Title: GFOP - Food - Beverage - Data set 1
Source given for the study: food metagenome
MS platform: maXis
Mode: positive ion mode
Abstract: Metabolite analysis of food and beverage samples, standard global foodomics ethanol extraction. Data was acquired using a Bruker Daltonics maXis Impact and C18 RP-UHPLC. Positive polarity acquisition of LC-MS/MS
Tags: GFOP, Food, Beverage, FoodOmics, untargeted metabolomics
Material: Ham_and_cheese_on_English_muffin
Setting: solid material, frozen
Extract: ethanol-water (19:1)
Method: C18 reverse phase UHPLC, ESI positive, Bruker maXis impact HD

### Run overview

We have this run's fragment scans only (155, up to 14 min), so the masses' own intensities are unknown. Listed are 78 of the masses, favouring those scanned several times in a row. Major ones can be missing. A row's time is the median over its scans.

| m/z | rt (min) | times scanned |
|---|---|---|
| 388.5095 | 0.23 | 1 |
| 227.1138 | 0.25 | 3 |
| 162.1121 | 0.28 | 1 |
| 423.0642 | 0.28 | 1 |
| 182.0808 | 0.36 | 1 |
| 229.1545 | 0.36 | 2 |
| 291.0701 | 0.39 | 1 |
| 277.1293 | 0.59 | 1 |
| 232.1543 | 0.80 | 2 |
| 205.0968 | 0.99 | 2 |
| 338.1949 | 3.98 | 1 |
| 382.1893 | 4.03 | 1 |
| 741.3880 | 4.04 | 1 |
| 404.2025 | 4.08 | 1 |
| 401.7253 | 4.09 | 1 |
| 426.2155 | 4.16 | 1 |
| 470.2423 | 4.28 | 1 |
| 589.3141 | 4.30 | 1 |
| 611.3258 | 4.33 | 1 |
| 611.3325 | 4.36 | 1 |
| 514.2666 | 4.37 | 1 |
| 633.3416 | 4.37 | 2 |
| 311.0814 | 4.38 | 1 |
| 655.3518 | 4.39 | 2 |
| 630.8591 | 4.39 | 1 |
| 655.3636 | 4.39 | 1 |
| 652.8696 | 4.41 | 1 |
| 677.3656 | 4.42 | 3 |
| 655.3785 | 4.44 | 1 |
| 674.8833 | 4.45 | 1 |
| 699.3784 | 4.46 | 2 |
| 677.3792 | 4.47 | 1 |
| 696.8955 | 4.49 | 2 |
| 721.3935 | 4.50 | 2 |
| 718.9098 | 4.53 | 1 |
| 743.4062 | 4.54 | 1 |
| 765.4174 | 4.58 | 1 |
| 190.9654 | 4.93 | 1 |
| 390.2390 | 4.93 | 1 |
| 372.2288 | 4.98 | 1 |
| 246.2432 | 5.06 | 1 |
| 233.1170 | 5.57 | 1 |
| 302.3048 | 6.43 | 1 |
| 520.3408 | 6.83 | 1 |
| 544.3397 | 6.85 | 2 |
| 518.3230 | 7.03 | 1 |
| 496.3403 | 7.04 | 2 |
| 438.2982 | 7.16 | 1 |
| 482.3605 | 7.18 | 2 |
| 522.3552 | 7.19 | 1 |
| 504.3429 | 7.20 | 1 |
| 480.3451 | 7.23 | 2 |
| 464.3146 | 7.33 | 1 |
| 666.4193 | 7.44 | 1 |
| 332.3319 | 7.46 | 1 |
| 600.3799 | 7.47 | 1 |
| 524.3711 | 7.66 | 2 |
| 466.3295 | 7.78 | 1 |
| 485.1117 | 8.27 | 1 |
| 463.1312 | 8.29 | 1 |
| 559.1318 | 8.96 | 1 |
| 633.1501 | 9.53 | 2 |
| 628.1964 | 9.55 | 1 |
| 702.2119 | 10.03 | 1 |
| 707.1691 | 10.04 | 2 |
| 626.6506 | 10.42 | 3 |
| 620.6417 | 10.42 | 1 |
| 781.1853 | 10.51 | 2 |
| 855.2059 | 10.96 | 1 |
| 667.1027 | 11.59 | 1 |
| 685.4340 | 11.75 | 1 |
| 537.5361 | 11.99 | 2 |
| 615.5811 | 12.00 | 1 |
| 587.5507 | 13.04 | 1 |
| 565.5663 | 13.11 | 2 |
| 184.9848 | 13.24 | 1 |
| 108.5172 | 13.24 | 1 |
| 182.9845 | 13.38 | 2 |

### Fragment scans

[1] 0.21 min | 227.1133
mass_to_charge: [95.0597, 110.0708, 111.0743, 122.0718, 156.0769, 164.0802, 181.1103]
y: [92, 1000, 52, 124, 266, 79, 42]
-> [M+H]+, C9H14N4O3, NCCC(O)=NC(Cc1cnc[nH]1)C(=O)O, Carnosine [level 2]. Belongs to Organic acids and derivatives > Peptidomimetics.
Fragment ions: 95.0597 C5H7N2+; 110.0708 C5H8N3+ histidine immonium; 122.0718 C6H8N3+; 156.0769 C6H10N3O2+ loss of C3H5NO

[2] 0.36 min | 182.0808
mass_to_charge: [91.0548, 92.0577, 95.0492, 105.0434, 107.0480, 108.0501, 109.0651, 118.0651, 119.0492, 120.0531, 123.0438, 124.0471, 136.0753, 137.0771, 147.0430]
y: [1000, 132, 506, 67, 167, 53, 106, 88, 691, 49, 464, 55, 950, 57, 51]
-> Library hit: Tyrosine; C9H11NO3; [M+H]+; NC(Cc1ccc(O)cc1)C(=O)O. Alternative with the same formula: 3-Hydroxyphenylalanine (NC(Cc1cccc(O)c1)C(=O)O). Compound class: Organic acids and derivatives > Carboxylic acids and derivatives.
Fragment ions: 91.0548 C7H7+ loss of C2H5NO3; 95.0492 C6H7O+ loss of C3H5NO2; 107.0480 C7H7O+ loss of C2H5NO2; 109.0651 C7H9O+ loss of C2H3NO2; 118.0651 C8H8N+ loss of CH2O2 + H2O; 119.0492 C8H7O+ loss of CH5NO2; 123.0438 C7H7O2+ loss of C2H5NO; 136.0753 C8H10NO+ loss of CH2O2; 147.0430 C9H7O2+ loss of H2O + NH3

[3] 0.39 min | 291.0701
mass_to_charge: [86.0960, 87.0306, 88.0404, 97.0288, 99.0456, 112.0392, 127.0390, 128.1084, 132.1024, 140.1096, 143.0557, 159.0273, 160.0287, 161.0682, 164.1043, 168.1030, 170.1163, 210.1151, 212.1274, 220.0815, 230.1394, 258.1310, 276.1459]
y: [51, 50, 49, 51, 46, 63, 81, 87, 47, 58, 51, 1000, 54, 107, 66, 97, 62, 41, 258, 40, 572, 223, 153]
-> [M+Na]+ of C10H12N4O5, probably Inosine, O=c1nc[nH]c2c1ncn2C1OC(CO)C(O)C1O. Much of the strong signal is not assigned to this ion.

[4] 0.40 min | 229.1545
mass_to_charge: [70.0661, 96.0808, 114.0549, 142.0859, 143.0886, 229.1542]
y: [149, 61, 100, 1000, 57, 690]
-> [M]+ of C11H21N2O3; best candidate, uncertain: Tmap, CC(C(=O)N1CCCC1C(=O)[O-])[N+](C)(C)C.
Ranked candidates: 0.69 Tmap, CC(C(=O)N1CCCC1C(=O)[O-])[N+](C)(C)C as [M]+; 0.03 C[N+](C)(C)CCC(=O)N1CCCC1C(=O)O as [M]+ (in silico); 0.28 not listed
Fragment ions: 70.0661 C4H8N+; 96.0808 C6H10N+; 114.0549 C5H8NO2+; 142.0859 C7H12NO2+ loss of C4H9NO; 229.1542 C11H21N2O3+ precursor

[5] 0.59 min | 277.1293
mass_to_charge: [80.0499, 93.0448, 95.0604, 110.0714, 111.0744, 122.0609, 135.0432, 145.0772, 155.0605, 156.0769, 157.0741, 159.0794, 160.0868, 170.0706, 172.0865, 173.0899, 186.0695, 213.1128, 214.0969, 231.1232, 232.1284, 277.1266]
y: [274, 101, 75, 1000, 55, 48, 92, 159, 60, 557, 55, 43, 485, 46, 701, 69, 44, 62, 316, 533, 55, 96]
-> [M+H]+ of C13H16N4O3, probably O=C(CCn1cccc1)NC(Cc1cnc[nH]1)C(=O)O. Class: Carboxylic acids and derivatives.
Ranked candidates for C13H16N4O3 [M+H]+: 0.75 O=C(CCn1cccc1)NC(Cc1cnc[nH]1)C(=O)O; 0.25 not listed
Fragment ions: 80.0499 C5H6N+; 93.0448 C5H5N2+; 95.0604 C5H7N2+; 110.0714 C5H8N3+ histidine immonium; 122.0609 C7H8NO+; 135.0432 C8H7O2+; 155.0605 C10H7N2+; 156.0769 C6H10N3O2+; 160.0868 C9H10N3+; 170.0706 C10H8N3+; 172.0865 C10H10N3+; 213.1128 C12H13N4+ loss of CH2O2 + H2O; 214.0969 C12H12N3O+ loss of CH5NO2; 231.1232 C12H15N4O+ loss of CH2O2; 277.1266 C13H17N4O3+ precursor

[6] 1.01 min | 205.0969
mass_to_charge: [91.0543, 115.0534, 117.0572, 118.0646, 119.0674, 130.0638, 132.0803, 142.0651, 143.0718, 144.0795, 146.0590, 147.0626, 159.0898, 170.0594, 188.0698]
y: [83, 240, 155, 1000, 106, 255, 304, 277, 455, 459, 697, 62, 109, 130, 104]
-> [M+H]+ of Tryptophan (C11H12N2O2); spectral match. NC(Cc1c[nH]c2ccccc12)C(=O)O A positional isomer or stereoisomer could give the same spectrum. Belongs to Indoles and derivatives.
Fragment ions: 91.0543 C7H7+; 115.0534 C9H7+ loss of C2H6N2O2; 117.0572 C8H7N+•; 118.0646 C8H8N+ loss of C3H5NO2; 132.0803 C9H10N+ loss of C2H3NO2; 142.0651 C10H8N+ loss of CH5NO2; 143.0718 C10H9N+•; 146.0590 C9H8NO+ loss of C2H5NO; 170.0594 C11H8NO+ loss of H2O + NH3; 188.0698 C11H10NO2+ loss of NH3

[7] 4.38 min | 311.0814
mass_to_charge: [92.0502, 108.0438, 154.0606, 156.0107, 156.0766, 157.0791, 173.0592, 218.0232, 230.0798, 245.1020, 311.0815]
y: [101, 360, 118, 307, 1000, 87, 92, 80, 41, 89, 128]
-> [M+H]+ of C12H14N4O4S, probably Sulfadimethoxine, COc1cc(NS(=O)(=O)c2ccc(N)cc2)nc(OC)n1. Class: Benzene and substituted derivatives.
Ranked candidates for C12H14N4O4S [M+H]+: 0.79 Sulfadimethoxine, COc1cc(NS(=O)(=O)c2ccc(N)cc2)nc(OC)n1; 0.09 sulphamoprine, COc1cc(OC)nc(NS(=O)(=O)c2ccc(N)cc2)n1; 0.05 Sulfadoxine, COc1ncnc(NS(=O)(=O)c2ccc(N)cc2)c1OC; 0.07 not listed
Fragment ions: 92.0502 C6H6N+; 108.0438 C6H6NO+; 154.0606 C6H8N3O2+; 156.0107 C6H6NO2S+; 156.0766 C6H10N3O2+; 218.0232 C6H8N3O4S+ loss of C6H7N; 245.1020 C12H13N4O2+ loss of H2O2S; 311.0815 C12H15N4O4S+ precursor

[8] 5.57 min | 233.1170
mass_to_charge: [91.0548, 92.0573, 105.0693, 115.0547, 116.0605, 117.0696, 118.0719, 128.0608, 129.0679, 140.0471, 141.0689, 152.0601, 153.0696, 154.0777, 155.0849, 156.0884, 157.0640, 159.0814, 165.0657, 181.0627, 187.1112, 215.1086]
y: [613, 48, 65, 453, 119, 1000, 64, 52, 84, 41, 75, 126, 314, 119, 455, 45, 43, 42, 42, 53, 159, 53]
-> Neutral formula C14H16O3 ([M+H]+); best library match Dihydrokavain, SMILES COC1=CC(=O)OC(CCc2ccccc2)C1. Stereochemistry is not determined. Compound class: Phenylpropanoids and polyketides > Kavalactones.
Fragment ions: 91.0548 C7H7+ benzyl/tropylium; 105.0693 C8H9+; 115.0547 C9H7+; 117.0696 C9H9+; 141.0689 C11H9+ loss of C3H8O3; 153.0696 C12H9+; 154.0777 C12H10+•; 155.0849 C12H11+ loss of C2H6O3; 157.0640 C11H9O+ loss of C3H8O2; 159.0814 C11H11O+ loss of C3H6O2; 187.1112 C13H15O+ loss of CH2O2

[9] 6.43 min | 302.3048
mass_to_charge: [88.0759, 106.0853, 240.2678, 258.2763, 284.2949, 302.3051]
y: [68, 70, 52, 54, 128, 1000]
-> Ion C18H40NO2+, likely [M+H]+ of C18H39NO2; structure open.
Ranked candidates for C18H39NO2 [M+H]+: 0.12 2,2'-(Tetradecylimino)diethanol, CCCCCCCCCCCCCCN(CCO)CCO; 0.88 not listed
Fragment ions: 88.0759 C4H10NO+; 106.0853 C4H12NO2+; 240.2678 C16H34N+ loss of C2H6O2; 284.2949 C18H38NO+ loss of H2O; 302.3051 C18H40NO2+ precursor

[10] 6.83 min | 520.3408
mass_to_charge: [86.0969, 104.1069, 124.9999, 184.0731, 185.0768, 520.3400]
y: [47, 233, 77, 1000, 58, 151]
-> Fragments are those of a lysophosphatidylcholine. Mass fits LPC 18:2, C26H50NO7P, as [M+H]+. The chain is known only by its carbons and double bonds.
Fragment ions: 86.0969 C5H12N+; 104.1069 C5H14NO+; 124.9999 C2H6O4P+; 184.0731 C5H15NO4P+; 520.3400 C26H51NO7P+ precursor

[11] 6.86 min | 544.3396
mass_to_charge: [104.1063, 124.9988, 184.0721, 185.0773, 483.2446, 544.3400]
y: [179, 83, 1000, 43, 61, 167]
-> LPC 20:4, C28H50NO7P, [M+H]+; lysophosphatidylcholine by its class-specific fragments.
Fragment ions: 104.1063 C5H14NO+; 124.9988 C2H6O4P+; 184.0721 C5H15NO4P+; 544.3400 C28H51NO7P+ precursor

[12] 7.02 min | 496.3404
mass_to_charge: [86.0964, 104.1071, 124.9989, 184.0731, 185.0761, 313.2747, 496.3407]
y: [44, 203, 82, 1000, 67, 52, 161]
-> LPC 16:0, C24H50NO7P, [M+H]+; lysophosphatidylcholine by its class-specific fragments.
Fragment ions: 86.0964 C5H12N+; 104.1071 C5H14NO+; 124.9989 C2H6O4P+; 184.0731 C5H15NO4P+; 313.2747 C19H37O3+; 496.3407 C24H51NO7P+ precursor

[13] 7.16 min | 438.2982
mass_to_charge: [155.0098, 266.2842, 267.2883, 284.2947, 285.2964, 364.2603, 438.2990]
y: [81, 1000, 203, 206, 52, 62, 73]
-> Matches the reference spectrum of LPE O-16:1: C21H44NO6P, ion [M+H]+. Compound class: ether lysophosphatidylethanolamine.
Fragment ions: 155.0098 C3H8O5P+; 266.2842 C18H36N+; 284.2947 C18H38NO+; 364.2603 C18H39NO4P+ loss of C3H6O2; 438.2990 C21H45NO6P+ precursor

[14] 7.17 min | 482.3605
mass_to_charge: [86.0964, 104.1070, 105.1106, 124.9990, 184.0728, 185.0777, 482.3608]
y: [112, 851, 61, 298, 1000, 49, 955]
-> LPC O-16:0, C24H52NO6P, [M+H]+ (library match). Branching and the place of the chain on the backbone are not determined. Class: ether lysophosphatidylcholine.
Fragment ions: 86.0964 C5H12N+; 104.1070 C5H14NO+; 124.9990 C2H6O4P+; 184.0728 C5H15NO4P+; 482.3608 C24H53NO6P+ precursor

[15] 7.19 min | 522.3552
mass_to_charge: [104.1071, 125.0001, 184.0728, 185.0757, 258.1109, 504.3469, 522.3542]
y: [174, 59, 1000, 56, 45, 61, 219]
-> LPC 18:1, C26H52NO7P, [M+H]+; lysophosphatidylcholine by its class-specific fragments.
Fragment ions: 104.1071 C5H14NO+; 125.0001 C2H6O4P+; 184.0728 C5H15NO4P+; 504.3469 C26H51NO6P+ loss of H2O; 522.3542 C26H53NO7P+ precursor

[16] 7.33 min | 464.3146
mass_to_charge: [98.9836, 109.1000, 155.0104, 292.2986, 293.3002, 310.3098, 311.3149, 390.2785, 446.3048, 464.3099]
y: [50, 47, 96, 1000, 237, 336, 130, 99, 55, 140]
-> Ion C23H47NO6P+, likely [M+H]+ of C23H46NO6P; structure open. Class: Glycerophospholipids.
Ranked candidates for C23H46NO6P [M+H]+: 0.14 CCCCCC=CCC=CCCCCCCCCNCCOP(=O)(O)OCC(O)CO (in silico); 0.86 not listed
Fragment ions: 98.9836 H4O4P+; 155.0104 C3H8O5P+; 292.2986 C20H38N+; 310.3098 C20H40NO+; 390.2785 C20H41NO4P+ loss of C3H6O2; 446.3048 C23H45NO5P+ loss of H2O; 464.3099 C23H47NO6P+ precursor

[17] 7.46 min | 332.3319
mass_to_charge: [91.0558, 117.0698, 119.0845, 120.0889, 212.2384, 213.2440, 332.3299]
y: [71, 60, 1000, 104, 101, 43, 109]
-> Likely dodecyl-[(4-ethylphenyl)methyl]-dimethylazanium, CCCCCCCCCCCC[N+](C)(C)Cc1ccc(CC)cc1 or a close isomer (C23H42N, [M]+). Class: Benzene and substituted derivatives.
Fragment ions: 117.0698 C9H9+; 119.0845 C9H11+; 212.2384 C14H30N+; 332.3299 C23H42N+ precursor

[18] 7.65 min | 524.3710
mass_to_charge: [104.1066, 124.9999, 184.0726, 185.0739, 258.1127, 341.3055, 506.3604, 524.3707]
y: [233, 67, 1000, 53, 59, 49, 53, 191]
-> [M+H]+ of LPC 18:0, C26H54NO7P (rule-based lipid annotation).
Fragment ions: 104.1066 C5H14NO+; 124.9999 C2H6O4P+; 184.0726 C5H15NO4P+; 341.3055 C21H41O3+; 506.3604 C26H53NO6P+ loss of H2O; 524.3707 C26H55NO7P+ precursor

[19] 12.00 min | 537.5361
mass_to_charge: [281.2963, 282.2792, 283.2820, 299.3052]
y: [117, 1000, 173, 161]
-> Tentatively N-[2-(hexadecanoylamino)ethyl]hexadecanamide, CCCCCCCCCCCCCCCC(=O)NCCNC(=O)CCCCCCCCCCCCCCC or a related isomer (C34H68N2O2, [M+H]+). Class: Fatty Acyls.
Fragment ions: 281.2963 C18H37N2+; 282.2792 C18H36NO+; 299.3052 C18H39N2O+

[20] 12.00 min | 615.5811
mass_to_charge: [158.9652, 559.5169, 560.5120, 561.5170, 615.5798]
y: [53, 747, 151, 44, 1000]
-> Tentatively CCCCCCCCCCCCCCCCCC(=O)NCCNC(=O)CCCCCCCCCCCCCCCCC or a related isomer (C38H76N2O2, [M+Na]+). Another ion of the same compound would help confirm this.
Fragment ions: 559.5169 C34H68N2NaO2+ loss of C4H8; 615.5798 C38H76N2NaO2+ precursor

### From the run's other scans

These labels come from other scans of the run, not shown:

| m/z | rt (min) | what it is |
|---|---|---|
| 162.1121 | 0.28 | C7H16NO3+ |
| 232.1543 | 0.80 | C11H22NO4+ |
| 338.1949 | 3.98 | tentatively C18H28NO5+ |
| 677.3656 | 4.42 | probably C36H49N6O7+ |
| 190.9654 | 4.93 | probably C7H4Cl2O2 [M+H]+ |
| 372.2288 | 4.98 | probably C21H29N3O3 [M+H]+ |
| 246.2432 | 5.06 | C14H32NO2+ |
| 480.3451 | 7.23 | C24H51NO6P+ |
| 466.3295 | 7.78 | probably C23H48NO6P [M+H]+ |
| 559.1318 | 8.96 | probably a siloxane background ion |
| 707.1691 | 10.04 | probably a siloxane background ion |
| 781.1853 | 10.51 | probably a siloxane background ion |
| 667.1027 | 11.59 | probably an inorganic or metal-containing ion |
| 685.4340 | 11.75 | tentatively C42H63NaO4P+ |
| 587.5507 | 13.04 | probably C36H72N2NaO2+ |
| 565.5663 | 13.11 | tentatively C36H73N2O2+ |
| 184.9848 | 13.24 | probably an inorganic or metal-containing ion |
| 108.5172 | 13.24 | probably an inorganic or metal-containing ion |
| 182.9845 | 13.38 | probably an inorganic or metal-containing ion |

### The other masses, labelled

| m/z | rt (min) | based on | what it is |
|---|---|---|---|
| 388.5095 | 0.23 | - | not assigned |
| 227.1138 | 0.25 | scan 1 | putatively Carnosine, C9H14N4O3 [M+H]+ |
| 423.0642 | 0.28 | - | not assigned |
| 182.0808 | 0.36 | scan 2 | putatively Tyrosine or an isomer, C9H11NO3 [M+H]+ |
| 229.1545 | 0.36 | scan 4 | tentatively Tmap, C11H21N2O3 [M]+ |
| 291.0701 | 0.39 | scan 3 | likely Inosine, C10H12N4O5 [M+Na]+ (the spectrum may be mixed) |
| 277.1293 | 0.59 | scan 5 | likely O=C(CCn1cccc1)NC(Cc1cnc[nH]1)C(=O)O, C13H16N4O3 [M+H]+ |
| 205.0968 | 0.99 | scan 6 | putatively Tryptophan, C11H12N2O2 [M+H]+ |
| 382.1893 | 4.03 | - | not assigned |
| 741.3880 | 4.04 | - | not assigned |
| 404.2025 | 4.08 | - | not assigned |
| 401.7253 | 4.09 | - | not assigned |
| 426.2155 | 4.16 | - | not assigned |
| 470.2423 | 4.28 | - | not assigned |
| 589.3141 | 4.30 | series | likely an ethoxylated polymer, one of a series with steps of C2H4O |
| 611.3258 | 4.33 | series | likely an ethoxylated polymer, one of a series with steps of C2H4O |
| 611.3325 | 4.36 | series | likely an ethoxylated polymer, one of a series with steps of C2H4O |
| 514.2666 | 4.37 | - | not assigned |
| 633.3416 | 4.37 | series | likely an ethoxylated polymer, one of a series with steps of C2H4O |
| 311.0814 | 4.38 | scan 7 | likely Sulfadimethoxine, C12H14N4O4S [M+H]+, often an added standard |
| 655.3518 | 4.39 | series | likely an ethoxylated polymer, one of a series with steps of C2H4O |
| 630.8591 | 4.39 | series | likely an ethoxylated polymer, one of a series with steps of C2H4O |
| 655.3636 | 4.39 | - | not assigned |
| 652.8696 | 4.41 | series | likely an ethoxylated polymer, one of a series with steps of C2H4O |
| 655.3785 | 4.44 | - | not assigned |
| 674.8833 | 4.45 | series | likely an ethoxylated polymer, one of a series with steps of C2H4O |
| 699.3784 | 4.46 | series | likely an ethoxylated polymer, one of a series with steps of C2H4O |
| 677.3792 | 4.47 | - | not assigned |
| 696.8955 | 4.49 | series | likely an ethoxylated polymer, one of a series with steps of C2H4O |
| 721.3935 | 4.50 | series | likely an ethoxylated polymer, one of a series with steps of C2H4O |
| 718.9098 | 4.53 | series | likely an ethoxylated polymer, one of a series with steps of C2H4O |
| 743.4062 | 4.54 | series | likely an ethoxylated polymer, one of a series with steps of C2H4O |
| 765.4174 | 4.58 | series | likely an ethoxylated polymer, one of a series with steps of C2H4O |
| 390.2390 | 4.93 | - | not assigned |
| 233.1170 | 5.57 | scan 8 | putatively Dihydrokavain, C14H16O3 [M+H]+ |
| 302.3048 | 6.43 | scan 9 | probably C18H39NO2 [M+H]+ |
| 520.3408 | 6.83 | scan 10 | LPC 18:2, C26H50NO7P [M+H]+ |
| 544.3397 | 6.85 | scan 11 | LPC 20:4, C28H50NO7P [M+H]+ |
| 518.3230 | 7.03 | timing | probably [M+Na]+ of the molecule that gives 496.3403 (LPC 16:0) |
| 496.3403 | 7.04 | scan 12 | LPC 16:0, C24H50NO7P [M+H]+ |
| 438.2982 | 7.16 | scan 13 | putatively LPE O-16:1, C21H44NO6P [M+H]+ |
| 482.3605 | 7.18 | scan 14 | putatively LPC O-16:0, C24H52NO6P [M+H]+ |
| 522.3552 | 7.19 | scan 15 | LPC 18:1, C26H52NO7P [M+H]+ |
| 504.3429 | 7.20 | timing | probably [M+Na]+ of the molecule that gives 482.3605 (putatively LPC O-16:0) |
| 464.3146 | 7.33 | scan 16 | probably C23H46NO6P [M+H]+ |
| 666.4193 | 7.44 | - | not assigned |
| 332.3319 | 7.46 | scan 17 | likely dodecyl-[(4-ethylphenyl)methyl]-dimethylazanium or an isomer, C23H42N [M]+, usually a lab contaminant |
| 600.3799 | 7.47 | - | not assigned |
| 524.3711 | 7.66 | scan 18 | LPC 18:0, C26H54NO7P [M+H]+ |
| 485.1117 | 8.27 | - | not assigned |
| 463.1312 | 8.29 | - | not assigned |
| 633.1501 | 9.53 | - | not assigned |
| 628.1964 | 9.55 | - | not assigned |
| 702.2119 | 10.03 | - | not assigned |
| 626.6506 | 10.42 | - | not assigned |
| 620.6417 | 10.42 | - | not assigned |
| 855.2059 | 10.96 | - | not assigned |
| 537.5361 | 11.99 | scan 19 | tentatively N-[2-(hexadecanoylamino)ethyl]hexadecanamide or an isomer, C34H68N2O2 [M+H]+, usually a lab contaminant |
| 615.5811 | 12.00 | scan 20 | tentatively CCCCCCCCCCCCCCCCCC(=O)NCCNC(=O)CCCCCCCCCCCCCCCCC or an isomer, C38H76N2O2 [M+Na]+, usually a lab contaminant |

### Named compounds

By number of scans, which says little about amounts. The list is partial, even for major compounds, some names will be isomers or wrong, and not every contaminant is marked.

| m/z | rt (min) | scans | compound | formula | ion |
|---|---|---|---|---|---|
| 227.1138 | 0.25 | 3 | putatively Carnosine | C9H14N4O3 | [M+H]+ |
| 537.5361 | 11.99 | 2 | tentatively N-[2-(hexadecanoylamino)ethyl]hexadecanamide or an isomer, usually a lab contaminant | C34H68N2O2 | [M+H]+ |
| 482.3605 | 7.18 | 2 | putatively LPC O-16:0 | C24H52NO6P | [M+H]+ |
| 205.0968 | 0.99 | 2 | putatively Tryptophan | C11H12N2O2 | [M+H]+ |
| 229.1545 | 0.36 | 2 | tentatively Tmap | C11H21N2O3 | [M]+ |
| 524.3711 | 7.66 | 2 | LPC 18:0 | C26H54NO7P | [M+H]+ |
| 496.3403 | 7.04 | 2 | LPC 16:0 | C24H50NO7P | [M+H]+ |
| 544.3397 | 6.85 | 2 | LPC 20:4 | C28H50NO7P | [M+H]+ |
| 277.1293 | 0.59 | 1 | likely O=C(CCn1cccc1)NC(Cc1cnc[nH]1)C(=O)O | C13H16N4O3 | [M+H]+ |
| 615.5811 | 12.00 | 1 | tentatively CCCCCCCCCCCCCCCCCC(=O)NCCNC(=O)CCCCCCCCCCCCCCCCC or an isomer, usually a lab contaminant | C38H76N2O2 | [M+Na]+ |
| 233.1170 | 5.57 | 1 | putatively Dihydrokavain | C14H16O3 | [M+H]+ |
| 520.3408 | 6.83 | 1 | LPC 18:2 | C26H50NO7P | [M+H]+ |
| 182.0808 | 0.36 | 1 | putatively Tyrosine or an isomer | C9H11NO3 | [M+H]+ |
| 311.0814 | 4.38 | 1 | likely Sulfadimethoxine, often an added standard | C12H14N4O4S | [M+H]+ |
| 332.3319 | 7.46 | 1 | likely dodecyl-[(4-ethylphenyl)methyl]-dimethylazanium or an isomer, usually a lab contaminant | C23H42N | [M]+ |
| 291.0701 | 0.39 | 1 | likely Inosine (the spectrum may be mixed) | C10H12N4O5 | [M+Na]+ |
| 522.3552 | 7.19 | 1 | LPC 18:1 | C26H52NO7P | [M+H]+ |
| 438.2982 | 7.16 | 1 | putatively LPE O-16:1 | C21H44NO6P | [M+H]+ |